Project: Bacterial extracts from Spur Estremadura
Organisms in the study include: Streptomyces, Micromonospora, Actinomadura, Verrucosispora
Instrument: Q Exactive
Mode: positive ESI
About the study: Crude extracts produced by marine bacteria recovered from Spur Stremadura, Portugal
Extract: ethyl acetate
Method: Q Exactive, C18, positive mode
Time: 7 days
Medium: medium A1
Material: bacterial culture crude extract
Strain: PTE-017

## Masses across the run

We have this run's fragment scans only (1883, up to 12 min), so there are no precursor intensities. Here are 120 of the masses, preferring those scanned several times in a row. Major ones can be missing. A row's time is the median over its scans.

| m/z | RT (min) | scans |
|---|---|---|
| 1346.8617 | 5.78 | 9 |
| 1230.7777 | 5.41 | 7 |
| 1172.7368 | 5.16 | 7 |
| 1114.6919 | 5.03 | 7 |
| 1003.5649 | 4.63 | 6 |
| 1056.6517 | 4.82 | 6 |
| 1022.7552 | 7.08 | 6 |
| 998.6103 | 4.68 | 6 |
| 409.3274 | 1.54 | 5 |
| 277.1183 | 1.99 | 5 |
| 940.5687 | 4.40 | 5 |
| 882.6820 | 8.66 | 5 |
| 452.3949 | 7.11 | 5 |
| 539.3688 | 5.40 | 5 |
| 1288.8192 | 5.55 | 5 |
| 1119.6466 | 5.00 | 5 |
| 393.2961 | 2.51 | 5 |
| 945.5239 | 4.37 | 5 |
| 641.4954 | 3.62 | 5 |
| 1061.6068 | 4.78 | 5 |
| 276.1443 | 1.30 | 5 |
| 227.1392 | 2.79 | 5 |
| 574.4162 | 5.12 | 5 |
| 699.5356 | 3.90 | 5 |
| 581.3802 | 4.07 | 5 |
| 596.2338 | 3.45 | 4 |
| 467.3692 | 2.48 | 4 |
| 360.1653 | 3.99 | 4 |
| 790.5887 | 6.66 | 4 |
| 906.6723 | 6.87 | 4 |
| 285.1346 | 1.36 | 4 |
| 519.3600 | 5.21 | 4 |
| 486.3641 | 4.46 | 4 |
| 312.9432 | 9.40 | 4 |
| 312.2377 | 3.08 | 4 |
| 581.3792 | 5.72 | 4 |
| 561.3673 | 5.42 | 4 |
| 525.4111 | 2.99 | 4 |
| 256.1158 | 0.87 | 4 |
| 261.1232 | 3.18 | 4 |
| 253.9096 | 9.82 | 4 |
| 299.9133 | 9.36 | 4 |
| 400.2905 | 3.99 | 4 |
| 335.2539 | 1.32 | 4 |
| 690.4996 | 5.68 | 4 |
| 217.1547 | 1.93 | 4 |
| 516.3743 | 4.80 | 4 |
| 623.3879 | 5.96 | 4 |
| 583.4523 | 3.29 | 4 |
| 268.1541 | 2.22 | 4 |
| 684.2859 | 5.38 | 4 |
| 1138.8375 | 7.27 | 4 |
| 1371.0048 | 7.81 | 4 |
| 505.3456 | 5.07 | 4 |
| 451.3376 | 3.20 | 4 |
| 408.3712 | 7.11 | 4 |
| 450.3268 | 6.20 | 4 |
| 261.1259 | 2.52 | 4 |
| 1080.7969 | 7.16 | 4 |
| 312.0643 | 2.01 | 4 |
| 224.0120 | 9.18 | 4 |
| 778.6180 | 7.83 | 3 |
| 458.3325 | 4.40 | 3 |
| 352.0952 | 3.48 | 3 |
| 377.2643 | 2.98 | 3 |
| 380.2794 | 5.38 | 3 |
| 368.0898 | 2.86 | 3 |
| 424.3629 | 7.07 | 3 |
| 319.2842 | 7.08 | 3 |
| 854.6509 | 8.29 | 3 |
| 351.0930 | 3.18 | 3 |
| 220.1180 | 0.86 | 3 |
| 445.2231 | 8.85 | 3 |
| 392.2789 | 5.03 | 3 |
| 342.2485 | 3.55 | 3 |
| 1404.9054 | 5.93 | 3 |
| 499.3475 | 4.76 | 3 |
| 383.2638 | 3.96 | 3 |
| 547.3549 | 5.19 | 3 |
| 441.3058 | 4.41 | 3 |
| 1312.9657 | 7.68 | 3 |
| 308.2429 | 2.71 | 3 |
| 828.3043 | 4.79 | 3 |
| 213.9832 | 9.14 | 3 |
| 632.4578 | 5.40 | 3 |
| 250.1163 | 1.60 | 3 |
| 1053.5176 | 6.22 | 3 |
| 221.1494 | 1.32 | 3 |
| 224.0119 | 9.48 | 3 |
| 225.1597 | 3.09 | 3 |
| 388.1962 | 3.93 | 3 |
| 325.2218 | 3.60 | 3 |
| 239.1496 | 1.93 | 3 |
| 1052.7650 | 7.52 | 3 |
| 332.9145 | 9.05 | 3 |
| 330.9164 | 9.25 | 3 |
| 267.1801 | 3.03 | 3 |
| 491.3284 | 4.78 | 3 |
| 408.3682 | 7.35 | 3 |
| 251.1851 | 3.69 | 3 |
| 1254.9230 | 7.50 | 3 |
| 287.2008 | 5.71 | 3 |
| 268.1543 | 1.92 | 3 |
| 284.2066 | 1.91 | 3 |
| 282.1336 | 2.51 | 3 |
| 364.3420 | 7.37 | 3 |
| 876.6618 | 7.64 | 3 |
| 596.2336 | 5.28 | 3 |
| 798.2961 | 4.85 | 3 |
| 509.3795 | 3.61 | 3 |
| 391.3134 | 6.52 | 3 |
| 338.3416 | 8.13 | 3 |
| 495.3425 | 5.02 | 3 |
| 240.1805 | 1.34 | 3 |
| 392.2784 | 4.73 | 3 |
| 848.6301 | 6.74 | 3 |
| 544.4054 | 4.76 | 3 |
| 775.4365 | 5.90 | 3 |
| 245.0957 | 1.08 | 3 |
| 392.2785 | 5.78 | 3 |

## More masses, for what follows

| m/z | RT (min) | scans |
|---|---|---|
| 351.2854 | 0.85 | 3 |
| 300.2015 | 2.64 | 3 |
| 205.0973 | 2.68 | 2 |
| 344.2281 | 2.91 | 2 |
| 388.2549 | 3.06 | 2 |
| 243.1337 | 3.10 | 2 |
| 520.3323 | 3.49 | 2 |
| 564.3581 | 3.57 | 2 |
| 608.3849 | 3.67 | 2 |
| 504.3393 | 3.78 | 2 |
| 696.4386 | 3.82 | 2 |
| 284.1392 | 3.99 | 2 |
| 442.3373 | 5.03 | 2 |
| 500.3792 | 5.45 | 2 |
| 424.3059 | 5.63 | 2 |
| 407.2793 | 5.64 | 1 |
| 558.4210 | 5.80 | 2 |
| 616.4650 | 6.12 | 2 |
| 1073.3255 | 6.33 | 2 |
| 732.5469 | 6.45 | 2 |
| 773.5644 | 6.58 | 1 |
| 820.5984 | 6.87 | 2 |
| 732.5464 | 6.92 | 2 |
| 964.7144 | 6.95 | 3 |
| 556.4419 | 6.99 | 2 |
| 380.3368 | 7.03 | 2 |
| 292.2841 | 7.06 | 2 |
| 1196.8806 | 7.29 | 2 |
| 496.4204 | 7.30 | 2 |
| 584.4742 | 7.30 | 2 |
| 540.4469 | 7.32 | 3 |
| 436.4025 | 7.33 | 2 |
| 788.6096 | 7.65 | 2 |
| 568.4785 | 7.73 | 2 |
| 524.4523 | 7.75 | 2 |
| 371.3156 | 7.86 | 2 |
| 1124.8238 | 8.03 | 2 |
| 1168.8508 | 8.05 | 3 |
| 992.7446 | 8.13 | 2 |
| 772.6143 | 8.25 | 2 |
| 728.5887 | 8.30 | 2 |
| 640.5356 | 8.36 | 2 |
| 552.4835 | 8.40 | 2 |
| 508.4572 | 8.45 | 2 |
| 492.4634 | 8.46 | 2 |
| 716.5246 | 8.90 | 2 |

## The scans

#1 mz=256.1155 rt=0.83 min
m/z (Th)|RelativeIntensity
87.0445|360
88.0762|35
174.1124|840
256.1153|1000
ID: Likely 2-[2-acetyloxyethyl(2-hydroxyethyl)amino]ethyl acetate, CC(=O)OCCN(CCO)CCOC(C)=O (C10H19NO5, [M+Na]+).
Peak formulas, by exact mass:
  87.0445 = C4H7O2+ (*CCOC(C)=O)
  88.0762 = C4H10NO+
  174.1124 = C8H16NO3+ (*CCN(CCO)CCOC(C)=O)
  256.1153 = C10H19NNaO5+ (precursor)
Structure candidates for C10H19NO5 [M+Na]+, most likely first:
  2-[2-acetyloxyethyl(2-hydroxyethyl)amino]ethyl acetate, CC(=O)OCCN(CCO)CCOC(C)=O 79%
  none of these 21%

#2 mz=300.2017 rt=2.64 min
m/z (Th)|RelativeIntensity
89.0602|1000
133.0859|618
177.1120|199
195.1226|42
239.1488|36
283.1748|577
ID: [M+NH4]+ of C12H26O7: Hexaethylene glycol, OCCOCCOCCOCCOCCOCCO. Class: Organooxygen compounds.
Peak formulas, by exact mass:
  89.0602 = C4H9O2+ (*CCOCCO)
  133.0859 = C6H13O3+ (*CCOCCOCCO)
  195.1226 = C8H19O5+ (*OCCOCCOCCOCCO)
  283.1748 = C12H27O7+ (loss of NH3)
Structure candidates for C12H26O7 [M+NH4]+, most likely first:
  Hexaethylene glycol, OCCOCCOCCOCCOCCOCCO 95%
  none of these 5%

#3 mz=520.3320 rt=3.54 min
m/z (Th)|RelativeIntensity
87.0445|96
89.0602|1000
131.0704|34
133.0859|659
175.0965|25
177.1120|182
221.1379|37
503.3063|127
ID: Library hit: undecaethylene glycol; C22H46O12; [M+NH4]+; C(COCCO)OCCOCCOCCOCCOCCOCCOCCOCCOCCO. Belongs to Organooxygen compounds.
Peak formulas, by exact mass:
  87.0445 = C4H7O2+
  89.0602 = C4H9O2+ (*CCOCCO)
  131.0704 = C6H11O3+
  133.0859 = C6H13O3+ (*CCOCCOCCO)
  175.0965 = C8H15O4+
  177.1120 = C8H17O4+ (*CCOCCOCCOCCO)
  221.1379 = C10H21O5+ (*CCOCCOCCOCCOCCO)
  503.3063 = C22H47O12+ (loss of NH3)

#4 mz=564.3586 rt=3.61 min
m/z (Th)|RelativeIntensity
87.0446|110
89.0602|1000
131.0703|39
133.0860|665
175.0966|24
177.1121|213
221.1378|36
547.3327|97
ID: [M+NH4]+, C24H50O13, C(COCCOCCOCCOCCOCCO)OCCOCCOCCOCCOCCOCCO, dodecaethylene glycol [level 2]. Belongs to Organic oxygen compounds / Organooxygen compounds.
Peak formulas, by exact mass:
  87.0446 = C4H7O2+
  89.0602 = C4H9O2+ (*CCOCCO)
  131.0703 = C6H11O3+
  133.0860 = C6H13O3+ (*CCOCCOCCO)
  175.0966 = C8H15O4+
  177.1121 = C8H17O4+ (*CCOCCOCCOCCO)
  221.1378 = C10H21O5+ (*CCOCCOCCOCCOCCO)
  547.3327 = C24H51O13+ (loss of NH3)

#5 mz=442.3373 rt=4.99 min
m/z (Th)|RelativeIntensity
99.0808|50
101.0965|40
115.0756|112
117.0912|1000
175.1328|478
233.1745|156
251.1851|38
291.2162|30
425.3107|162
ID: Likely PPG (7), CC(O)COC(C)COC(C)COC(C)COC(C)COC(C)COC(C)CO (C21H44O8, [M+NH4]+). Class: Organooxygen compounds.
Peak formulas, by exact mass:
  99.0808 = C6H11O+
  101.0965 = C6H13O+
  115.0756 = C6H11O2+
  117.0912 = C6H13O2+
  175.1328 = C9H19O3+
  233.1745 = C12H25O4+
  425.3107 = C21H45O8+ (loss of NH3)
Structure candidates for C21H44O8 [M+NH4]+, most likely first:
  PPG (7), CC(O)COC(C)COC(C)COC(C)COC(C)COC(C)COC(C)CO 76%
  CC(O)COCC(C)OCC(C)OCC(C)OCC(C)OCC(C)OCC(C)O 4%
  none of these 20%

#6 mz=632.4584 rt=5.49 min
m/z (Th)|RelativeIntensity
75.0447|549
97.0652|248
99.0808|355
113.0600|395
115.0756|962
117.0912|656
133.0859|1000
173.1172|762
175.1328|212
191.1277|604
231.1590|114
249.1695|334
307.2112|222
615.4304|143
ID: [M+NH4]+ of C30H62O12; a weak lead is CC(O)COC(C)COC(C)COC(COCC(C)OCC(C)OC(C)CO)COCC(C)OCC(C)OC(C)CO or something close to it.
Peak formulas, by exact mass:
  75.0447 = C3H7O2+
  97.0652 = C6H9O+
  99.0808 = C6H11O+
  113.0600 = C6H9O2+
  115.0756 = C6H11O2+
  117.0912 = C6H13O2+
  133.0859 = C6H13O3+
  173.1172 = C9H17O3+
  175.1328 = C9H19O3+
  191.1277 = C9H19O4+
  231.1590 = C12H23O4+
  249.1695 = C12H25O5+
  307.2112 = C15H31O6+
  615.4304 = C30H63O12+ (loss of NH3)

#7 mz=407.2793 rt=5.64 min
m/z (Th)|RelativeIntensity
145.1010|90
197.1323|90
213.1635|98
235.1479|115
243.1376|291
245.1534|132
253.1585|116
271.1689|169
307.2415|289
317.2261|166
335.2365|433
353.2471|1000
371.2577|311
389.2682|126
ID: [M+H]+ of 3-alpha-7-beta-12-keto (C24H38O5); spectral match. CC(CCC(=O)O)C1CCC2C3C(O)CC4CC(O)CCC4(C)C3CC(=O)C12C. Class: Lipids and lipid-like molecules / Steroids and steroid derivatives.
Peak formulas, by exact mass:
  145.1010 = C11H13+
  197.1323 = C15H17+
  213.1635 = C16H21+
  245.1534 = C16H21O2+
  307.2415 = C23H31+
  317.2261 = C24H29+
  335.2365 = C24H31O+
  353.2471 = C24H33O2+ (loss of 3 H2O)
  371.2577 = C24H35O3+ (loss of 2 H2O)
  389.2682 = C24H37O4+ (loss of H2O)

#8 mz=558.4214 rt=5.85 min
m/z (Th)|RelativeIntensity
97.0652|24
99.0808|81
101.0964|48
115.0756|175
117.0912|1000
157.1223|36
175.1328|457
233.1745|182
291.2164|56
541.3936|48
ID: [M+NH4]+ of C27H56O10; best candidate, uncertain: PPG (9), CC(O)COC(C)COC(C)COC(C)COC(C)COC(C)COC(C)COC(C)COC(C)CO. Class: Organooxygen compounds.
Peak formulas, by exact mass:
  99.0808 = C6H11O+
  101.0964 = C6H13O+
  115.0756 = C6H11O2+
  117.0912 = C6H13O2+
  175.1328 = C9H19O3+
  233.1745 = C12H25O4+
  291.2164 = C15H31O5+
  541.3936 = C27H57O10+ (loss of NH3)
Structure candidates for C27H56O10 [M+NH4]+, most likely first:
  PPG (9), CC(O)COC(C)COC(C)COC(C)COC(C)COC(C)COC(C)COC(C)COC(C)CO 67%
  none of these 33%

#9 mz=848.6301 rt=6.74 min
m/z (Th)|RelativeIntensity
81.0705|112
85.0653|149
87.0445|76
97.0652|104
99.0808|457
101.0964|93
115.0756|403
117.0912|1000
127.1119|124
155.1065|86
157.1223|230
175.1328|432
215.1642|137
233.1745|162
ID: [M+NH4]+ of C42H86O15; best candidate, uncertain: CC(O)COC(C)COC(C)COC(C)COC(C)COC(C)COC(C)COC(C)COC(C)COC(C)COC(C)COC(C)COC(C)COC(C)CO. Class: Organooxygen compounds.
Peak formulas, by exact mass:
  81.0705 = C6H9+
  85.0653 = C5H9O+
  87.0445 = C4H7O2+
  97.0652 = C6H9O+
  99.0808 = C6H11O+
  101.0964 = C6H13O+
  115.0756 = C6H11O2+
  117.0912 = C6H13O2+
  127.1119 = C8H15O+
  155.1065 = C9H15O2+
  157.1223 = C9H17O2+
  175.1328 = C9H19O3+
  215.1642 = C12H23O3+
  233.1745 = C12H25O4+
Structure candidates for C42H86O15 [M+NH4]+, most likely first:
  CC(O)COC(C)COC(C)COC(C)COC(C)COC(C)COC(C)COC(C)COC(C)COC(C)COC(C)COC(C)COC(C)COC(C)CO 54%
  OCCCOCCCOCCCOCCCOCCCOCCCOCCCOCCCOCCCOCCCOCCCOCCCOCCCOCCCO 8%
  none of these 38%

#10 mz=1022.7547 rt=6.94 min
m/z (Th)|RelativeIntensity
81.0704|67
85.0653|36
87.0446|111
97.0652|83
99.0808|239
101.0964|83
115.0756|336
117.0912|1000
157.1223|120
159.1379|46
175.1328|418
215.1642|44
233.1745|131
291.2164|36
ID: [M+NH4]+ of C51H104O18; best candidate, uncertain: CC(O)COC(C)COC(C)COC(C)COC(C)COC(C)COC(C)COC(C)COC(C)COC(C)COC(C)COC(C)COC(C)COC(C)COC(C)COC(C)COC(C)CO.
Peak formulas, by exact mass:
  81.0704 = C6H9+
  87.0446 = C4H7O2+
  97.0652 = C6H9O+
  99.0808 = C6H11O+
  101.0964 = C6H13O+
  115.0756 = C6H11O2+
  117.0912 = C6H13O2+
  157.1223 = C9H17O2+
  159.1379 = C9H19O2+
  175.1328 = C9H19O3+
  215.1642 = C12H23O3+
  233.1745 = C12H25O4+
Structure candidates for C51H104O18 [M+NH4]+, most likely first:
  CC(O)COC(C)COC(C)COC(C)COC(C)COC(C)COC(C)COC(C)COC(C)COC(C)COC(C)COC(C)COC(C)COC(C)COC(C)COC(C)COC(C)CO 60%
  none of these 40%

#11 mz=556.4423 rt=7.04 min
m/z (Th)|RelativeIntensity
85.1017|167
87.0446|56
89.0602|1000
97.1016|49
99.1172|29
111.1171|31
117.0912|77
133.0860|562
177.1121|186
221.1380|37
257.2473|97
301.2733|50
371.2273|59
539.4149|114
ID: [M+NH4]+ of C28H58O9; a weak lead is Octaethylene glycol monododecyl ether, CCCCCCCCCCCCOCCOCCOCCOCCOCCOCCOCCOCCO or something close to it. Class: Organooxygen compounds.
Peak formulas, by exact mass:
  85.1017 = C6H13+
  87.0446 = C4H7O2+
  89.0602 = C4H9O2+
  97.1016 = C7H13+
  117.0912 = C6H13O2+
  133.0860 = C6H13O3+
  177.1121 = C8H17O4+
  257.2473 = C16H33O2+
  301.2733 = C18H37O3+
  371.2273 = C16H35O9+
  539.4149 = C28H59O9+ (loss of NH3)

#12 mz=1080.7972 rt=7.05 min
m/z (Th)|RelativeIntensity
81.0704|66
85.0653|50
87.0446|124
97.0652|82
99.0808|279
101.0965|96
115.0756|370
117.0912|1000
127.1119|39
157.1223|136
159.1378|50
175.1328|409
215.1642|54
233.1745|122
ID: [M+NH4]+ of C54H110O19; best candidate, uncertain: CC(O)COC(C)COC(C)COC(C)COC(C)COC(C)COC(C)COC(C)COC(C)COC(C)COC(C)COC(C)COC(C)COC(C)COC(C)COC(C)COC(C)COC(C)CO. Class: Organooxygen compounds.
Peak formulas, by exact mass:
  81.0704 = C6H9+
  85.0653 = C5H9O+
  87.0446 = C4H7O2+
  97.0652 = C6H9O+
  99.0808 = C6H11O+
  101.0965 = C6H13O+
  115.0756 = C6H11O2+
  117.0912 = C6H13O2+
  157.1223 = C9H17O2+
  159.1378 = C9H19O2+
  175.1328 = C9H19O3+
  215.1642 = C12H23O3+
  233.1745 = C12H25O4+
Structure candidates for C54H110O19 [M+NH4]+, most likely first:
  CC(O)COC(C)COC(C)COC(C)COC(C)COC(C)COC(C)COC(C)COC(C)COC(C)COC(C)COC(C)COC(C)COC(C)COC(C)COC(C)COC(C)COC(C)CO 64%
  none of these 36%

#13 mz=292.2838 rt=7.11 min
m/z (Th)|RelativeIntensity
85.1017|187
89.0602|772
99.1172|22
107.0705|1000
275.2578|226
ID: [M+NH4]+ of C16H34O3; a weak lead is 2-(2-dodecoxyethoxy)ethanol, CCCCCCCCCCCCOCCOCCO or something close to it. Class: Organooxygen compounds.
Peak formulas, by exact mass:
  85.1017 = C6H13+
  107.0705 = C4H11O3+
  275.2578 = C16H35O3+ (loss of NH3)

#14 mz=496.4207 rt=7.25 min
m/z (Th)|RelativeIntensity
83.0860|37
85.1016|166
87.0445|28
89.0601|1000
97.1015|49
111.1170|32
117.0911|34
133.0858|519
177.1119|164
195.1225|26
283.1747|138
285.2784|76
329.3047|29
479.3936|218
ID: [M+NH4]+ of C26H54O7; a weak lead is 3,6,9,12,15,18-Hexaoxadotriacontan-1-ol, CCCCCCCCCCCCCCOCCOCCOCCOCCOCCOCCO or something close to it. Class: Organooxygen compounds.
Peak formulas, by exact mass:
  85.1016 = C6H13+
  97.1015 = C7H13+
  283.1747 = C12H27O7+
  479.3936 = C26H55O7+ (loss of NH3)

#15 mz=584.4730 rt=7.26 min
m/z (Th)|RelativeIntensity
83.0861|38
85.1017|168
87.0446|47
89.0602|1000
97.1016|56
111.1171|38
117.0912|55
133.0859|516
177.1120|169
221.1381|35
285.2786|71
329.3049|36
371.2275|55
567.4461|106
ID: [M+NH4]+ of C30H62O9; a weak lead is CCCCCCCCCCCCCCOCCOCCOCCOCCOCCOCCOCCOCCO or something close to it. Class: Organooxygen compounds.
Peak formulas, by exact mass:
  85.1017 = C6H13+
  87.0446 = C4H7O2+
  89.0602 = C4H9O2+
  97.1016 = C7H13+
  117.0912 = C6H13O2+
  133.0859 = C6H13O3+
  177.1120 = C8H17O4+
  285.2786 = C18H37O2+
  371.2275 = C16H35O9+
  567.4461 = C30H63O9+ (loss of NH3)

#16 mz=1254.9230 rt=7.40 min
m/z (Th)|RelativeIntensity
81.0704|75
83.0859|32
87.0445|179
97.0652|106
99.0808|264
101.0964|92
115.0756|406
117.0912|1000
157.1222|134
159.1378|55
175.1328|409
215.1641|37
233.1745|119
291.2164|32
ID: Likely CC(O)COC(C)COC(C)COC(C)COC(C)COC(C)COC(C)COC(C)COC(C)COC(C)COC(C)COC(C)COC(C)COC(C)COC(C)COC(C)COC(C)COC(C)COC(C)COC(C)COC(C)CO (C63H128O22, [M+NH4]+).
Peak formulas, by exact mass:
  81.0704 = C6H9+
  87.0445 = C4H7O2+
  97.0652 = C6H9O+
  99.0808 = C6H11O+
  101.0964 = C6H13O+
  115.0756 = C6H11O2+
  117.0912 = C6H13O2+
  157.1222 = C9H17O2+
  159.1378 = C9H19O2+
  175.1328 = C9H19O3+
  233.1745 = C12H25O4+
Structure candidates for C63H128O22 [M+NH4]+, most likely first:
  CC(O)COC(C)COC(C)COC(C)COC(C)COC(C)COC(C)COC(C)COC(C)COC(C)COC(C)COC(C)COC(C)COC(C)COC(C)COC(C)COC(C)COC(C)COC(C)COC(C)COC(C)CO 76%
  none of these 24%

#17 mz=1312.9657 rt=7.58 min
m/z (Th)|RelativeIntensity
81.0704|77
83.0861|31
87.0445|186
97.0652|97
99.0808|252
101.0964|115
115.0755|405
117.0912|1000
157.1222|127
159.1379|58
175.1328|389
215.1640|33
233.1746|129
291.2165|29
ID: [M+NH4]+ of C66H134O23; best candidate, uncertain: CC(O)COC(C)COC(C)COC(C)COC(C)COC(C)COC(C)COC(C)COC(C)COC(C)COC(C)COC(C)COC(C)COC(C)COC(C)COC(C)COC(C)COC(C)COC(C)COC(C)COC(C)COC(C)CO.
Peak formulas, by exact mass:
  81.0704 = C6H9+
  87.0445 = C4H7O2+
  97.0652 = C6H9O+
  99.0808 = C6H11O+
  101.0964 = C6H13O+
  115.0755 = C6H11O2+
  117.0912 = C6H13O2+
  157.1222 = C9H17O2+
  159.1379 = C9H19O2+
  175.1328 = C9H19O3+
  233.1746 = C12H25O4+
Structure candidates for C66H134O23 [M+NH4]+, most likely first:
  CC(O)COC(C)COC(C)COC(C)COC(C)COC(C)COC(C)COC(C)COC(C)COC(C)COC(C)COC(C)COC(C)COC(C)COC(C)COC(C)COC(C)COC(C)COC(C)COC(C)COC(C)COC(C)CO 64%
  none of these 36%

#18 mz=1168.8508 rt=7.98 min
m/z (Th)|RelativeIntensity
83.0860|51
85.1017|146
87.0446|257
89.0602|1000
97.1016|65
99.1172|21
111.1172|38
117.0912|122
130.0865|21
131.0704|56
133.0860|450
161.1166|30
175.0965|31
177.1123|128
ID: [M+NH4]+ of C58H118O21; a weak lead is CCCCCCCCCCCCCCCCCCOCCOCCOCCOCCOCCOCCOCCOCCOCCOCCOCCOCCOCCOCCOCCOCCOCCOCCOCCOCCO or something close to it.
Peak formulas, by exact mass:
  83.0860 = C6H11+
  85.1017 = C6H13+
  87.0446 = C4H7O2+
  89.0602 = C4H9O2+
  97.1016 = C7H13+
  117.0912 = C6H13O2+
  131.0704 = C6H11O3+
  133.0860 = C6H13O3+
  177.1123 = C8H17O4+

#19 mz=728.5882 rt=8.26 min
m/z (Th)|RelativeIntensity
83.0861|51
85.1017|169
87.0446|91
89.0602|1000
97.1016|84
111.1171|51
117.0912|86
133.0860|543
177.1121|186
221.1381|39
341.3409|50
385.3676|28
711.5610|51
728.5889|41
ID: [M+NH4]+ of C38H78O11; a weak lead is CCCCCCCCCCCCCCCCCCOCCOCCOCCOCCOCCOCCOCCOCCOCCOCCO or something close to it. Class: Organooxygen compounds.
Peak formulas, by exact mass:
  83.0861 = C6H11+
  85.1017 = C6H13+
  87.0446 = C4H7O2+
  97.1016 = C7H13+
  111.1171 = C8H15+
  117.0912 = C6H13O2+
  341.3409 = C22H45O2+
  711.5610 = C38H79O11+ (loss of NH3)
  728.5889 = C38H82NO11+ (precursor)

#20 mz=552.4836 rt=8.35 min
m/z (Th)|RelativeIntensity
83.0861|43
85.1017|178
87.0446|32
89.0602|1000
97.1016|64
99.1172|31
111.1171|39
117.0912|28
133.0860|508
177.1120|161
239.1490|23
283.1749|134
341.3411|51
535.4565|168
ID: [M+NH4]+ of C30H62O7; probably CCCCCCCCCCCCCCCCCCOCCOCCOCCOCCOCCOCCO or a near isomer. Class: Organooxygen compounds.
Peak formulas, by exact mass:
  83.0861 = C6H11+
  85.1017 = C6H13+
  97.1016 = C7H13+
  283.1749 = C12H27O7+
  535.4565 = C30H63O7+ (loss of NH3)

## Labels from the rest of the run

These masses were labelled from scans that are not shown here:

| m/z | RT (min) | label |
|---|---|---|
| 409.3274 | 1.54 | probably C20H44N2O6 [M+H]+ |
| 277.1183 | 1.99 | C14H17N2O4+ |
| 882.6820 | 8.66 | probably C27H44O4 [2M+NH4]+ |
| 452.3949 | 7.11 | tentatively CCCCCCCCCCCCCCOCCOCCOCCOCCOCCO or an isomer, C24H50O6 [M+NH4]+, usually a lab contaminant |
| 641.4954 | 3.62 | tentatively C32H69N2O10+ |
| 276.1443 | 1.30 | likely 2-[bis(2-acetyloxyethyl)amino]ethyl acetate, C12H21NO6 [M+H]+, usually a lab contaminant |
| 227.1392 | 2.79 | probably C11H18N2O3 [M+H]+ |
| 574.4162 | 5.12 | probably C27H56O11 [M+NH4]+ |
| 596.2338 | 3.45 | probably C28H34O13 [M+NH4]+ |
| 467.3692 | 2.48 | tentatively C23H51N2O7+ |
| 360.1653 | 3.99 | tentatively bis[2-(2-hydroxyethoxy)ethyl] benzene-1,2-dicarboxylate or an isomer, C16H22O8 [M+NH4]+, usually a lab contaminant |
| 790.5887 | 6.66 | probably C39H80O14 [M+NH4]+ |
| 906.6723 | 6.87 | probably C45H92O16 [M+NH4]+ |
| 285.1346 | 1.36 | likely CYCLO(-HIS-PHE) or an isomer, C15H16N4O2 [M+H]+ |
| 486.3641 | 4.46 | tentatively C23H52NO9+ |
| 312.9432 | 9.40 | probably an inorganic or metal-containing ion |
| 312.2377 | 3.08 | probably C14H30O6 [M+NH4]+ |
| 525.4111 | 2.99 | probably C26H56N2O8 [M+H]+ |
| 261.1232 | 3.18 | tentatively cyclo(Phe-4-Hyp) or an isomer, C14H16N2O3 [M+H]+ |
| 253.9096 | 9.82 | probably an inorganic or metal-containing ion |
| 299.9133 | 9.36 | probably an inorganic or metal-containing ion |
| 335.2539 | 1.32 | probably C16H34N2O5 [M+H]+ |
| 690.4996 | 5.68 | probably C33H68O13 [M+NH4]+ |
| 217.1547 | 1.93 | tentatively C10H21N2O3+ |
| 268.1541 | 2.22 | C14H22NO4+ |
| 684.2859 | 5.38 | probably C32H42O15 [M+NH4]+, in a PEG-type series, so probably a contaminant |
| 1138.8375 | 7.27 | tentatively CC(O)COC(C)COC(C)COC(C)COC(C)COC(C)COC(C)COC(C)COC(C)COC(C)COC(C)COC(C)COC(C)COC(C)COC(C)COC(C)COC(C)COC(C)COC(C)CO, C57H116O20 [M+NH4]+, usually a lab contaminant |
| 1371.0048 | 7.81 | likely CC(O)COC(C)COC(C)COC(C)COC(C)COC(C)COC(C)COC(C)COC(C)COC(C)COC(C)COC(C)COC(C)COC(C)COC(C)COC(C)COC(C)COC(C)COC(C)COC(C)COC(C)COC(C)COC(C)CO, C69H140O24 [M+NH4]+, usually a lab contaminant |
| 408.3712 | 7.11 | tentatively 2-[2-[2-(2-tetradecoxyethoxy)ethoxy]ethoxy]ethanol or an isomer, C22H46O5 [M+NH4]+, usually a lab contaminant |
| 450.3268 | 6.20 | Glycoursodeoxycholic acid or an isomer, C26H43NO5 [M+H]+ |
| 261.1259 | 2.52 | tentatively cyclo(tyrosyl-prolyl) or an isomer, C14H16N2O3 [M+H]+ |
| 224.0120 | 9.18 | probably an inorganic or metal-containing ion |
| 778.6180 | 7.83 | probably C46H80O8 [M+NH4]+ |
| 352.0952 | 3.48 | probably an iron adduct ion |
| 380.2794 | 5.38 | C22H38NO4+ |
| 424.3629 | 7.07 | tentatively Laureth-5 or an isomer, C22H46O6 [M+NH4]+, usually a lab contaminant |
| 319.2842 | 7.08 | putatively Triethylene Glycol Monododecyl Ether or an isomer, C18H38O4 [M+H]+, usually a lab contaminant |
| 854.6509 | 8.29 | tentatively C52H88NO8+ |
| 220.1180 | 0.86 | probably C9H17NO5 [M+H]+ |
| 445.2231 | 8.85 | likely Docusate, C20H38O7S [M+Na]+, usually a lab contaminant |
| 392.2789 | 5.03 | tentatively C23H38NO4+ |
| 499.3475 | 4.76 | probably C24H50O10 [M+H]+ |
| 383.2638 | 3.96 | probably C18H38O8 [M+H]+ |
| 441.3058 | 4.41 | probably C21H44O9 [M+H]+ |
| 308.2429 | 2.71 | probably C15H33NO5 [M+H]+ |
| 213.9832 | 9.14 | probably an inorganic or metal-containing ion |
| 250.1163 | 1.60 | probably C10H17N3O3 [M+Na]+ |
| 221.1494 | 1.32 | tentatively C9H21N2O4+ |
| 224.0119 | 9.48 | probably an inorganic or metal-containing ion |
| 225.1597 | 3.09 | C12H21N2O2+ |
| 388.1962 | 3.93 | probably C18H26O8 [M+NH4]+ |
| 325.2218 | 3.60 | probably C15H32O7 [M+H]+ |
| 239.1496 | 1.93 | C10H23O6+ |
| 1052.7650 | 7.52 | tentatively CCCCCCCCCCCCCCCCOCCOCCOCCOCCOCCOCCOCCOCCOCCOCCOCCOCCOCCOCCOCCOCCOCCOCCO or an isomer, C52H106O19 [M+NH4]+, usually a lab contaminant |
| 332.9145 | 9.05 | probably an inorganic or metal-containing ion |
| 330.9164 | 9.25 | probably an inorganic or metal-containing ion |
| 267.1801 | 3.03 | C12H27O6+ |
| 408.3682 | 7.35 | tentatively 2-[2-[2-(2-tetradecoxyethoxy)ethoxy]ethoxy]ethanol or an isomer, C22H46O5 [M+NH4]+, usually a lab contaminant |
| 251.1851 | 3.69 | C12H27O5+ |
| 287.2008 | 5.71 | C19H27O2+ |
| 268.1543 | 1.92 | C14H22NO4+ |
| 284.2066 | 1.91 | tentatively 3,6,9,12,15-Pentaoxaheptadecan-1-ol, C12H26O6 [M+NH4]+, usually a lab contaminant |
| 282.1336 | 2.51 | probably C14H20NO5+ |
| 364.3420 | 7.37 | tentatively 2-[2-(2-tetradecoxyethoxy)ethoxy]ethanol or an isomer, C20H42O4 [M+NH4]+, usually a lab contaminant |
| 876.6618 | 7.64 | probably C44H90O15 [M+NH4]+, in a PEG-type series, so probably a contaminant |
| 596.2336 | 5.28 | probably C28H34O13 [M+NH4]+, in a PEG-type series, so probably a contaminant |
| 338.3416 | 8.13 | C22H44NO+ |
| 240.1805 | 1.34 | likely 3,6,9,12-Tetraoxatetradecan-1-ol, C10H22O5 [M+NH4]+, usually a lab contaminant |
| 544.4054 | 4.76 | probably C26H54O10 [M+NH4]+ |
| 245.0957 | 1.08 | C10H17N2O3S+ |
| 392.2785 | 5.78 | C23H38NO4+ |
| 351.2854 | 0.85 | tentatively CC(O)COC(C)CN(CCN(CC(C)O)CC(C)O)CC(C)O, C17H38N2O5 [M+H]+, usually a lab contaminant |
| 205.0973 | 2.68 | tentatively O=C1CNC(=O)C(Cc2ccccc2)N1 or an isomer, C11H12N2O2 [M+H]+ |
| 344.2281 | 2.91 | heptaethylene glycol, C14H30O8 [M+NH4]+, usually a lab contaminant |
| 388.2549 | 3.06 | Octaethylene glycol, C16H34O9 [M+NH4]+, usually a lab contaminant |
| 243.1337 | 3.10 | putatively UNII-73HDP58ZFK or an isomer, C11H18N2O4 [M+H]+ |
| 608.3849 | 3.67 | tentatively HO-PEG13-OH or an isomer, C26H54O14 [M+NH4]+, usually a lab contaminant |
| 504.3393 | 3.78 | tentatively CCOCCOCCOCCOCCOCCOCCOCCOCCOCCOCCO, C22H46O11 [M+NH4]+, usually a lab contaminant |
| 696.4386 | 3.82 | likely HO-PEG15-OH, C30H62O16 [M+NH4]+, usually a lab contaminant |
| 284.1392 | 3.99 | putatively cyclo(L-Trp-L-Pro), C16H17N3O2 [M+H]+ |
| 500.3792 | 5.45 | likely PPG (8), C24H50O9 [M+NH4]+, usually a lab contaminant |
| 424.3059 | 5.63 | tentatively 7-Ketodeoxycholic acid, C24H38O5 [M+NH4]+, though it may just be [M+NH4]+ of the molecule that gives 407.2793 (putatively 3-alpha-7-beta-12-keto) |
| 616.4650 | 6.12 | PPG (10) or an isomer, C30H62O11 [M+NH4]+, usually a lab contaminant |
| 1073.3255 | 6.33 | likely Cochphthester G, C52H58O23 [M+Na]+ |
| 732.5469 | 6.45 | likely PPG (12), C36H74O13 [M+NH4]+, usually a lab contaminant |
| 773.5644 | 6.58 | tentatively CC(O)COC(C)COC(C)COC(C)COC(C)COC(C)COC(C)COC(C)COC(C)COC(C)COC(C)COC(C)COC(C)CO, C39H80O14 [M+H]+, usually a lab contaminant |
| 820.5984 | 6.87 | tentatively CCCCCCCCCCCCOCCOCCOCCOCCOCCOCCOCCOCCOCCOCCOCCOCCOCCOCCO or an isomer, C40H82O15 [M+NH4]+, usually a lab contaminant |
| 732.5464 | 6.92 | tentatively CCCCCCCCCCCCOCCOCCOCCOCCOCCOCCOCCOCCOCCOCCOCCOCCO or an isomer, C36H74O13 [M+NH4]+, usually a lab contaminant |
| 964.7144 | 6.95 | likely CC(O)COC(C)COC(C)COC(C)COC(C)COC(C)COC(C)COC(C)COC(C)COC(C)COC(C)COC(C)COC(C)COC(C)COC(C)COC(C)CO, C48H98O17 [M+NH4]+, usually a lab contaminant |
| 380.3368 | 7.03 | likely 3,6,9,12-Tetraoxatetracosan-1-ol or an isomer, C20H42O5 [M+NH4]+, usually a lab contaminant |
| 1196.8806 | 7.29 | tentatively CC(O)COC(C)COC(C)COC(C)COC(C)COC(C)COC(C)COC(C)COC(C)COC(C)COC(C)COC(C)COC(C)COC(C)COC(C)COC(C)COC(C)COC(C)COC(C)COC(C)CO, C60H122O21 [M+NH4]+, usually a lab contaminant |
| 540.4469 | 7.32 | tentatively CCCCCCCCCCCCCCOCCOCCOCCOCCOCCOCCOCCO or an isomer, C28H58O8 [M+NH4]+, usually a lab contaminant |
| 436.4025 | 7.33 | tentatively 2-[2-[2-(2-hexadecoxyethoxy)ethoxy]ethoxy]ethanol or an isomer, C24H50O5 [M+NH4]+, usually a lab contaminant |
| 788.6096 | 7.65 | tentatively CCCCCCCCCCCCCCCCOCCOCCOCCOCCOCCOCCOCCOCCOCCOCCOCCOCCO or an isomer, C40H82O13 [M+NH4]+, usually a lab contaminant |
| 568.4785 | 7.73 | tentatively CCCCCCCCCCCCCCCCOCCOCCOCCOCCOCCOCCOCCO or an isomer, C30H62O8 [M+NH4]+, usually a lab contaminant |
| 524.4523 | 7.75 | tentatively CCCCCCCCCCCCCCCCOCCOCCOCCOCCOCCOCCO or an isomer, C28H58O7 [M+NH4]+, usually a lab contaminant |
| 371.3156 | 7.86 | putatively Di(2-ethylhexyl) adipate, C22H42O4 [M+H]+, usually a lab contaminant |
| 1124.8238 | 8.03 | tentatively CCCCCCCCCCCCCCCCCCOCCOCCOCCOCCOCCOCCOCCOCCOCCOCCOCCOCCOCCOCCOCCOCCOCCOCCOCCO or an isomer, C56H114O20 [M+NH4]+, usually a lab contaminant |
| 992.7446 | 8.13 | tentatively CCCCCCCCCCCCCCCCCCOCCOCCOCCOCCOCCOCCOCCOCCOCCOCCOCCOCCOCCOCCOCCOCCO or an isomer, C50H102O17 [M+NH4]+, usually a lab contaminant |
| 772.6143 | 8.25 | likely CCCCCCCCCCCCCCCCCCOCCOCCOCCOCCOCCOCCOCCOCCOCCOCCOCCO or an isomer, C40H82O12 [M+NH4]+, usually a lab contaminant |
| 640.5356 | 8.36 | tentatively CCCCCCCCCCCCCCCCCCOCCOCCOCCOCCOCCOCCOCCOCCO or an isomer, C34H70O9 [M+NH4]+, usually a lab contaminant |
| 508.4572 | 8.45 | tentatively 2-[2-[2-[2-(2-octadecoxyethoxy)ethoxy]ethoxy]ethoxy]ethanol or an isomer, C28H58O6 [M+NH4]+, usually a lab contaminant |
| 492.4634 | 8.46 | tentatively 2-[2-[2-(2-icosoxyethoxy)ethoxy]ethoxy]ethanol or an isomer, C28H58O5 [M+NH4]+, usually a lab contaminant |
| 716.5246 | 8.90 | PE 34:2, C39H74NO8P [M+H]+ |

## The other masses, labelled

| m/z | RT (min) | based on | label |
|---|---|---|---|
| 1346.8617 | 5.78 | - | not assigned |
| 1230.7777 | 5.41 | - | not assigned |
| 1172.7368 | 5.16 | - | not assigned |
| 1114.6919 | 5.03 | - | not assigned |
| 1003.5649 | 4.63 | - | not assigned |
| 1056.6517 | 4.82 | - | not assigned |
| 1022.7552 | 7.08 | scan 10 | tentatively CC(O)COC(C)COC(C)COC(C)COC(C)COC(C)COC(C)COC(C)COC(C)COC(C)COC(C)COC(C)COC(C)COC(C)COC(C)COC(C)COC(C)CO, C51H104O18 [M+NH4]+, usually a lab contaminant |
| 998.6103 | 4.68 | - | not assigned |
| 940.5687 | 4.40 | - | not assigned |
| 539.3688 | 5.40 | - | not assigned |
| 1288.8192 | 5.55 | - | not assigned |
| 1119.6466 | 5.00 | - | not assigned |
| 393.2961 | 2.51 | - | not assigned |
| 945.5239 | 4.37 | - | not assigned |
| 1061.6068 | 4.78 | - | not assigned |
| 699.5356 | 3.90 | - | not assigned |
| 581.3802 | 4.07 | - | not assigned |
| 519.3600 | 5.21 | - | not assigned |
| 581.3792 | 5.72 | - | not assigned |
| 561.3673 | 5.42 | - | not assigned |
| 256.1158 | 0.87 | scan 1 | likely 2-[2-acetyloxyethyl(2-hydroxyethyl)amino]ethyl acetate, C10H19NO5 [M+Na]+ |
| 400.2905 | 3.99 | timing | probably [M+NH4]+ of the molecule that gives 383.2638 (C18H38O8) |
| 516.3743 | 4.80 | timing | probably [M+NH4]+ of the molecule that gives 499.3475 (C24H50O10) |
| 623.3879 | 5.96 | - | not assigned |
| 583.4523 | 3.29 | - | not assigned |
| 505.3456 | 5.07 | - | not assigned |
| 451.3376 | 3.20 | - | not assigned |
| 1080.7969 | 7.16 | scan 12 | tentatively CC(O)COC(C)COC(C)COC(C)COC(C)COC(C)COC(C)COC(C)COC(C)COC(C)COC(C)COC(C)COC(C)COC(C)COC(C)COC(C)COC(C)COC(C)CO, C54H110O19 [M+NH4]+, usually a lab contaminant |
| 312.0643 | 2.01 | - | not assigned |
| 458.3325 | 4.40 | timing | probably [M+NH4]+ of the molecule that gives 441.3058 (C21H44O9) |
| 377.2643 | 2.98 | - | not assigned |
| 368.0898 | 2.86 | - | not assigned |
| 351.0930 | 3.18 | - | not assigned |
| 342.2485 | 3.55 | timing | probably [M+NH4]+ of the molecule that gives 325.2218 (C15H32O7) |
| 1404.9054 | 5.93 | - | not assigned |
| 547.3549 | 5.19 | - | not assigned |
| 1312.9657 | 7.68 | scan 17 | tentatively CC(O)COC(C)COC(C)COC(C)COC(C)COC(C)COC(C)COC(C)COC(C)COC(C)COC(C)COC(C)COC(C)COC(C)COC(C)COC(C)COC(C)COC(C)COC(C)COC(C)COC(C)COC(C)CO, C66H134O23 [M+NH4]+, usually a lab contaminant |
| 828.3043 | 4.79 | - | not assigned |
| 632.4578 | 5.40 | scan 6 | tentatively CC(O)COC(C)COC(C)COC(COCC(C)OCC(C)OC(C)CO)COCC(C)OCC(C)OC(C)CO or an isomer, C30H62O12 [M+NH4]+, usually a lab contaminant |
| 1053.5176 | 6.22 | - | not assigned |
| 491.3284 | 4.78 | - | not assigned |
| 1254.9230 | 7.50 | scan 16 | likely CC(O)COC(C)COC(C)COC(C)COC(C)COC(C)COC(C)COC(C)COC(C)COC(C)COC(C)COC(C)COC(C)COC(C)COC(C)COC(C)COC(C)COC(C)COC(C)COC(C)COC(C)CO, C63H128O22 [M+NH4]+, usually a lab contaminant |
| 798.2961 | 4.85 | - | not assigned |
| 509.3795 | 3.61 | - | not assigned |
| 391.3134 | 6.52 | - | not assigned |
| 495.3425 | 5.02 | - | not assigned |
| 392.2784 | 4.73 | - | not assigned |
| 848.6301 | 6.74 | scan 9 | tentatively CC(O)COC(C)COC(C)COC(C)COC(C)COC(C)COC(C)COC(C)COC(C)COC(C)COC(C)COC(C)COC(C)COC(C)CO, C42H86O15 [M+NH4]+, usually a lab contaminant |
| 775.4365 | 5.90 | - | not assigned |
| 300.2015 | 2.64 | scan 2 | Hexaethylene glycol, C12H26O7 [M+NH4]+, usually a lab contaminant |
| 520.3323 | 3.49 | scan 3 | putatively undecaethylene glycol, C22H46O12 [M+NH4]+, usually a lab contaminant |
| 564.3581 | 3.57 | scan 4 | putatively dodecaethylene glycol, C24H50O13 [M+NH4]+, usually a lab contaminant |
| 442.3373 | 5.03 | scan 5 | likely PPG (7), C21H44O8 [M+NH4]+, usually a lab contaminant |
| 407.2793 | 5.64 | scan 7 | putatively 3-alpha-7-beta-12-keto, C24H38O5 [M+H]+ |
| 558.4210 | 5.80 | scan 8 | tentatively PPG (9), C27H56O10 [M+NH4]+, usually a lab contaminant |
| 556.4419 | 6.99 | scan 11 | tentatively Octaethylene glycol monododecyl ether or an isomer, C28H58O9 [M+NH4]+, usually a lab contaminant |
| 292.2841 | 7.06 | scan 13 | tentatively 2-(2-dodecoxyethoxy)ethanol or an isomer, C16H34O3 [M+NH4]+, usually a lab contaminant |
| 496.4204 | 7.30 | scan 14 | tentatively 3,6,9,12,15,18-Hexaoxadotriacontan-1-ol or an isomer, C26H54O7 [M+NH4]+, usually a lab contaminant |
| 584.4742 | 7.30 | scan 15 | tentatively CCCCCCCCCCCCCCOCCOCCOCCOCCOCCOCCOCCOCCO or an isomer, C30H62O9 [M+NH4]+, usually a lab contaminant |
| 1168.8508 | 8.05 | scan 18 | tentatively CCCCCCCCCCCCCCCCCCOCCOCCOCCOCCOCCOCCOCCOCCOCCOCCOCCOCCOCCOCCOCCOCCOCCOCCOCCOCCO or an isomer, C58H118O21 [M+NH4]+, usually a lab contaminant |
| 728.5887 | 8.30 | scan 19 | tentatively CCCCCCCCCCCCCCCCCCOCCOCCOCCOCCOCCOCCOCCOCCOCCOCCO or an isomer, C38H78O11 [M+NH4]+, usually a lab contaminant |
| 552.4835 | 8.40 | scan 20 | likely CCCCCCCCCCCCCCCCCCOCCOCCOCCOCCOCCOCCO or an isomer, C30H62O7 [M+NH4]+, usually a lab contaminant |

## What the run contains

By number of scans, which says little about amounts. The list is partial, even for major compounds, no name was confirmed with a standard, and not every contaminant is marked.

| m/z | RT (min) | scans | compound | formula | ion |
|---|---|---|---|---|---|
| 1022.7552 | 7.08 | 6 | tentatively CC(O)COC(C)COC(C)COC(C)COC(C)COC(C)COC(C)COC(C)COC(C)COC(C)COC(C)COC(C)COC(C)COC(C)COC(C)COC(C)COC(C)CO, usually a lab contaminant | C51H104O18 | [M+NH4]+ |
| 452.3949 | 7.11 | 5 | tentatively CCCCCCCCCCCCCCOCCOCCOCCOCCOCCO or an isomer, usually a lab contaminant | C24H50O6 | [M+NH4]+ |
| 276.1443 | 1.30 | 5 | likely 2-[bis(2-acetyloxyethyl)amino]ethyl acetate, usually a lab contaminant | C12H21NO6 | [M+H]+ |
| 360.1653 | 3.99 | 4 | tentatively bis[2-(2-hydroxyethoxy)ethyl] benzene-1,2-dicarboxylate or an isomer, usually a lab contaminant | C16H22O8 | [M+NH4]+ |
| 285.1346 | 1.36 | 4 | likely CYCLO(-HIS-PHE) or an isomer | C15H16N4O2 | [M+H]+ |
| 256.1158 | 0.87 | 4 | likely 2-[2-acetyloxyethyl(2-hydroxyethyl)amino]ethyl acetate | C10H19NO5 | [M+Na]+ |
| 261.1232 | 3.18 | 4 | tentatively cyclo(Phe-4-Hyp) or an isomer | C14H16N2O3 | [M+H]+ |
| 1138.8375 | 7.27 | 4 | tentatively CC(O)COC(C)COC(C)COC(C)COC(C)COC(C)COC(C)COC(C)COC(C)COC(C)COC(C)COC(C)COC(C)COC(C)COC(C)COC(C)COC(C)COC(C)COC(C)CO, usually a lab contaminant | C57H116O20 | [M+NH4]+ |
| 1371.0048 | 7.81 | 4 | likely CC(O)COC(C)COC(C)COC(C)COC(C)COC(C)COC(C)COC(C)COC(C)COC(C)COC(C)COC(C)COC(C)COC(C)COC(C)COC(C)COC(C)COC(C)COC(C)COC(C)COC(C)COC(C)COC(C)CO, usually a lab contaminant | C69H140O24 | [M+NH4]+ |
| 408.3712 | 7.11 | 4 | tentatively 2-[2-[2-(2-tetradecoxyethoxy)ethoxy]ethoxy]ethanol or an isomer, usually a lab contaminant | C22H46O5 | [M+NH4]+ |
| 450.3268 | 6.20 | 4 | Glycoursodeoxycholic acid or an isomer | C26H43NO5 | [M+H]+ |
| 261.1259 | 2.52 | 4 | tentatively cyclo(tyrosyl-prolyl) or an isomer | C14H16N2O3 | [M+H]+ |
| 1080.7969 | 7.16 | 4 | tentatively CC(O)COC(C)COC(C)COC(C)COC(C)COC(C)COC(C)COC(C)COC(C)COC(C)COC(C)COC(C)COC(C)COC(C)COC(C)COC(C)COC(C)COC(C)CO, usually a lab contaminant | C54H110O19 | [M+NH4]+ |
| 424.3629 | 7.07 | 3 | tentatively Laureth-5 or an isomer, usually a lab contaminant | C22H46O6 | [M+NH4]+ |
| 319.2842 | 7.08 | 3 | putatively Triethylene Glycol Monododecyl Ether or an isomer, usually a lab contaminant | C18H38O4 | [M+H]+ |
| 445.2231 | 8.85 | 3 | likely Docusate, usually a lab contaminant | C20H38O7S | [M+Na]+ |
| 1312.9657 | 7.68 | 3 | tentatively CC(O)COC(C)COC(C)COC(C)COC(C)COC(C)COC(C)COC(C)COC(C)COC(C)COC(C)COC(C)COC(C)COC(C)COC(C)COC(C)COC(C)COC(C)COC(C)COC(C)COC(C)COC(C)CO, usually a lab contaminant | C66H134O23 | [M+NH4]+ |
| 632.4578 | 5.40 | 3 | tentatively CC(O)COC(C)COC(C)COC(COCC(C)OCC(C)OC(C)CO)COCC(C)OCC(C)OC(C)CO or an isomer, usually a lab contaminant | C30H62O12 | [M+NH4]+ |
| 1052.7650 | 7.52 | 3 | tentatively CCCCCCCCCCCCCCCCOCCOCCOCCOCCOCCOCCOCCOCCOCCOCCOCCOCCOCCOCCOCCOCCOCCOCCO or an isomer, usually a lab contaminant | C52H106O19 | [M+NH4]+ |
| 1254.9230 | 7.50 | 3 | likely CC(O)COC(C)COC(C)COC(C)COC(C)COC(C)COC(C)COC(C)COC(C)COC(C)COC(C)COC(C)COC(C)COC(C)COC(C)COC(C)COC(C)COC(C)COC(C)COC(C)COC(C)CO, usually a lab contaminant | C63H128O22 | [M+NH4]+ |
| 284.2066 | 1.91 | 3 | tentatively 3,6,9,12,15-Pentaoxaheptadecan-1-ol, usually a lab contaminant | C12H26O6 | [M+NH4]+ |
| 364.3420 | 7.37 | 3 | tentatively 2-[2-(2-tetradecoxyethoxy)ethoxy]ethanol or an isomer, usually a lab contaminant | C20H42O4 | [M+NH4]+ |
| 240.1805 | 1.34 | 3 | likely 3,6,9,12-Tetraoxatetradecan-1-ol, usually a lab contaminant | C10H22O5 | [M+NH4]+ |
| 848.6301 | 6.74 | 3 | tentatively CC(O)COC(C)COC(C)COC(C)COC(C)COC(C)COC(C)COC(C)COC(C)COC(C)COC(C)COC(C)COC(C)COC(C)CO, usually a lab contaminant | C42H86O15 | [M+NH4]+ |
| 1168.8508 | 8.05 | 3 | tentatively CCCCCCCCCCCCCCCCCCOCCOCCOCCOCCOCCOCCOCCOCCOCCOCCOCCOCCOCCOCCOCCOCCOCCOCCOCCOCCO or an isomer, usually a lab contaminant | C58H118O21 | [M+NH4]+ |
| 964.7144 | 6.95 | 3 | likely CC(O)COC(C)COC(C)COC(C)COC(C)COC(C)COC(C)COC(C)COC(C)COC(C)COC(C)COC(C)COC(C)COC(C)COC(C)COC(C)CO, usually a lab contaminant | C48H98O17 | [M+NH4]+ |
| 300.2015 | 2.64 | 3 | Hexaethylene glycol, usually a lab contaminant | C12H26O7 | [M+NH4]+ |
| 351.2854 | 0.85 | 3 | tentatively CC(O)COC(C)CN(CCN(CC(C)O)CC(C)O)CC(C)O, usually a lab contaminant | C17H38N2O5 | [M+H]+ |
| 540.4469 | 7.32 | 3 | tentatively CCCCCCCCCCCCCCOCCOCCOCCOCCOCCOCCOCCO or an isomer, usually a lab contaminant | C28H58O8 | [M+NH4]+ |
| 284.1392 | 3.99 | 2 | putatively cyclo(L-Trp-L-Pro) | C16H17N3O2 | [M+H]+ |
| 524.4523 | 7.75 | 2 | tentatively CCCCCCCCCCCCCCCCOCCOCCOCCOCCOCCOCCO or an isomer, usually a lab contaminant | C28H58O7 | [M+NH4]+ |
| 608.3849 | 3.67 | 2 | tentatively HO-PEG13-OH or an isomer, usually a lab contaminant | C26H54O14 | [M+NH4]+ |
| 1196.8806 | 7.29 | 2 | tentatively CC(O)COC(C)COC(C)COC(C)COC(C)COC(C)COC(C)COC(C)COC(C)COC(C)COC(C)COC(C)COC(C)COC(C)COC(C)COC(C)COC(C)COC(C)COC(C)COC(C)CO, usually a lab contaminant | C60H122O21 | [M+NH4]+ |
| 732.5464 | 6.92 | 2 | tentatively CCCCCCCCCCCCOCCOCCOCCOCCOCCOCCOCCOCCOCCOCCOCCOCCO or an isomer, usually a lab contaminant | C36H74O13 | [M+NH4]+ |
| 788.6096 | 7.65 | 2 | tentatively CCCCCCCCCCCCCCCCOCCOCCOCCOCCOCCOCCOCCOCCOCCOCCOCCOCCO or an isomer, usually a lab contaminant | C40H82O13 | [M+NH4]+ |
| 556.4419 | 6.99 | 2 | tentatively Octaethylene glycol monododecyl ether or an isomer, usually a lab contaminant | C28H58O9 | [M+NH4]+ |
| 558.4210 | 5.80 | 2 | tentatively PPG (9), usually a lab contaminant | C27H56O10 | [M+NH4]+ |
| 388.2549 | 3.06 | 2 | Octaethylene glycol, usually a lab contaminant | C16H34O9 | [M+NH4]+ |
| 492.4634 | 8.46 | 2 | tentatively 2-[2-[2-(2-icosoxyethoxy)ethoxy]ethoxy]ethanol or an isomer, usually a lab contaminant | C28H58O5 | [M+NH4]+ |
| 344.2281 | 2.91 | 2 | heptaethylene glycol, usually a lab contaminant | C14H30O8 | [M+NH4]+ |
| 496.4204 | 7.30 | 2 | tentatively 3,6,9,12,15,18-Hexaoxadotriacontan-1-ol or an isomer, usually a lab contaminant | C26H54O7 | [M+NH4]+ |
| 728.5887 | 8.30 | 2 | tentatively CCCCCCCCCCCCCCCCCCOCCOCCOCCOCCOCCOCCOCCOCCOCCOCCO or an isomer, usually a lab contaminant | C38H78O11 | [M+NH4]+ |
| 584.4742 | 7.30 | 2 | tentatively CCCCCCCCCCCCCCOCCOCCOCCOCCOCCOCCOCCOCCO or an isomer, usually a lab contaminant | C30H62O9 | [M+NH4]+ |
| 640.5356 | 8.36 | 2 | tentatively CCCCCCCCCCCCCCCCCCOCCOCCOCCOCCOCCOCCOCCOCCO or an isomer, usually a lab contaminant | C34H70O9 | [M+NH4]+ |
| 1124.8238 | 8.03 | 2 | tentatively CCCCCCCCCCCCCCCCCCOCCOCCOCCOCCOCCOCCOCCOCCOCCOCCOCCOCCOCCOCCOCCOCCOCCOCCOCCO or an isomer, usually a lab contaminant | C56H114O20 | [M+NH4]+ |
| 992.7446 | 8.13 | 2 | tentatively CCCCCCCCCCCCCCCCCCOCCOCCOCCOCCOCCOCCOCCOCCOCCOCCOCCOCCOCCOCCOCCOCCO or an isomer, usually a lab contaminant | C50H102O17 | [M+NH4]+ |
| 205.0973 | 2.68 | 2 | tentatively O=C1CNC(=O)C(Cc2ccccc2)N1 or an isomer | C11H12N2O2 | [M+H]+ |
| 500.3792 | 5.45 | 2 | likely PPG (8), usually a lab contaminant | C24H50O9 | [M+NH4]+ |
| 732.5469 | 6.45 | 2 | likely PPG (12), usually a lab contaminant | C36H74O13 | [M+NH4]+ |
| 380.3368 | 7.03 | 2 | likely 3,6,9,12-Tetraoxatetracosan-1-ol or an isomer, usually a lab contaminant | C20H42O5 | [M+NH4]+ |
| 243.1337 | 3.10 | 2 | putatively UNII-73HDP58ZFK or an isomer | C11H18N2O4 | [M+H]+ |
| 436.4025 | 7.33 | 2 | tentatively 2-[2-[2-(2-hexadecoxyethoxy)ethoxy]ethoxy]ethanol or an isomer, usually a lab contaminant | C24H50O5 | [M+NH4]+ |
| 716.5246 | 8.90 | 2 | PE 34:2 | C39H74NO8P | [M+H]+ |
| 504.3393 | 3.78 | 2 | tentatively CCOCCOCCOCCOCCOCCOCCOCCOCCOCCOCCO, usually a lab contaminant | C22H46O11 | [M+NH4]+ |
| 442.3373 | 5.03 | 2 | likely PPG (7), usually a lab contaminant | C21H44O8 | [M+NH4]+ |
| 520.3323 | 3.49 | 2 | putatively undecaethylene glycol, usually a lab contaminant | C22H46O12 | [M+NH4]+ |
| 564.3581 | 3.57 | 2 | putatively dodecaethylene glycol, usually a lab contaminant | C24H50O13 | [M+NH4]+ |
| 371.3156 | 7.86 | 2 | putatively Di(2-ethylhexyl) adipate, usually a lab contaminant | C22H42O4 | [M+H]+ |
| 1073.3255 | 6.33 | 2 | likely Cochphthester G | C52H58O23 | [M+Na]+ |
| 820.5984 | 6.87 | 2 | tentatively CCCCCCCCCCCCOCCOCCOCCOCCOCCOCCOCCOCCOCCOCCOCCOCCOCCOCCO or an isomer, usually a lab contaminant | C40H82O15 | [M+NH4]+ |
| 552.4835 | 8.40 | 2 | likely CCCCCCCCCCCCCCCCCCOCCOCCOCCOCCOCCOCCO or an isomer, usually a lab contaminant | C30H62O7 | [M+NH4]+ |
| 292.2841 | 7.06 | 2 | tentatively 2-(2-dodecoxyethoxy)ethanol or an isomer, usually a lab contaminant | C16H34O3 | [M+NH4]+ |
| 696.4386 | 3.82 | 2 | likely HO-PEG15-OH, usually a lab contaminant | C30H62O16 | [M+NH4]+ |
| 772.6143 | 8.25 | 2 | likely CCCCCCCCCCCCCCCCCCOCCOCCOCCOCCOCCOCCOCCOCCOCCOCCOCCO or an isomer, usually a lab contaminant | C40H82O12 | [M+NH4]+ |
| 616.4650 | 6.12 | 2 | PPG (10) or an isomer, usually a lab contaminant | C30H62O11 | [M+NH4]+ |
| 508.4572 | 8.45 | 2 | tentatively 2-[2-[2-[2-(2-octadecoxyethoxy)ethoxy]ethoxy]ethoxy]ethanol or an isomer, usually a lab contaminant | C28H58O6 | [M+NH4]+ |
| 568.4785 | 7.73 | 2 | tentatively CCCCCCCCCCCCCCCCOCCOCCOCCOCCOCCOCCOCCO or an isomer, usually a lab contaminant | C30H62O8 | [M+NH4]+ |
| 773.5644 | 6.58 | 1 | tentatively CC(O)COC(C)COC(C)COC(C)COC(C)COC(C)COC(C)COC(C)COC(C)COC(C)COC(C)COC(C)COC(C)CO, usually a lab contaminant | C39H80O14 | [M+H]+ |
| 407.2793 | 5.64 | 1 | putatively 3-alpha-7-beta-12-keto | C24H38O5 | [M+H]+ |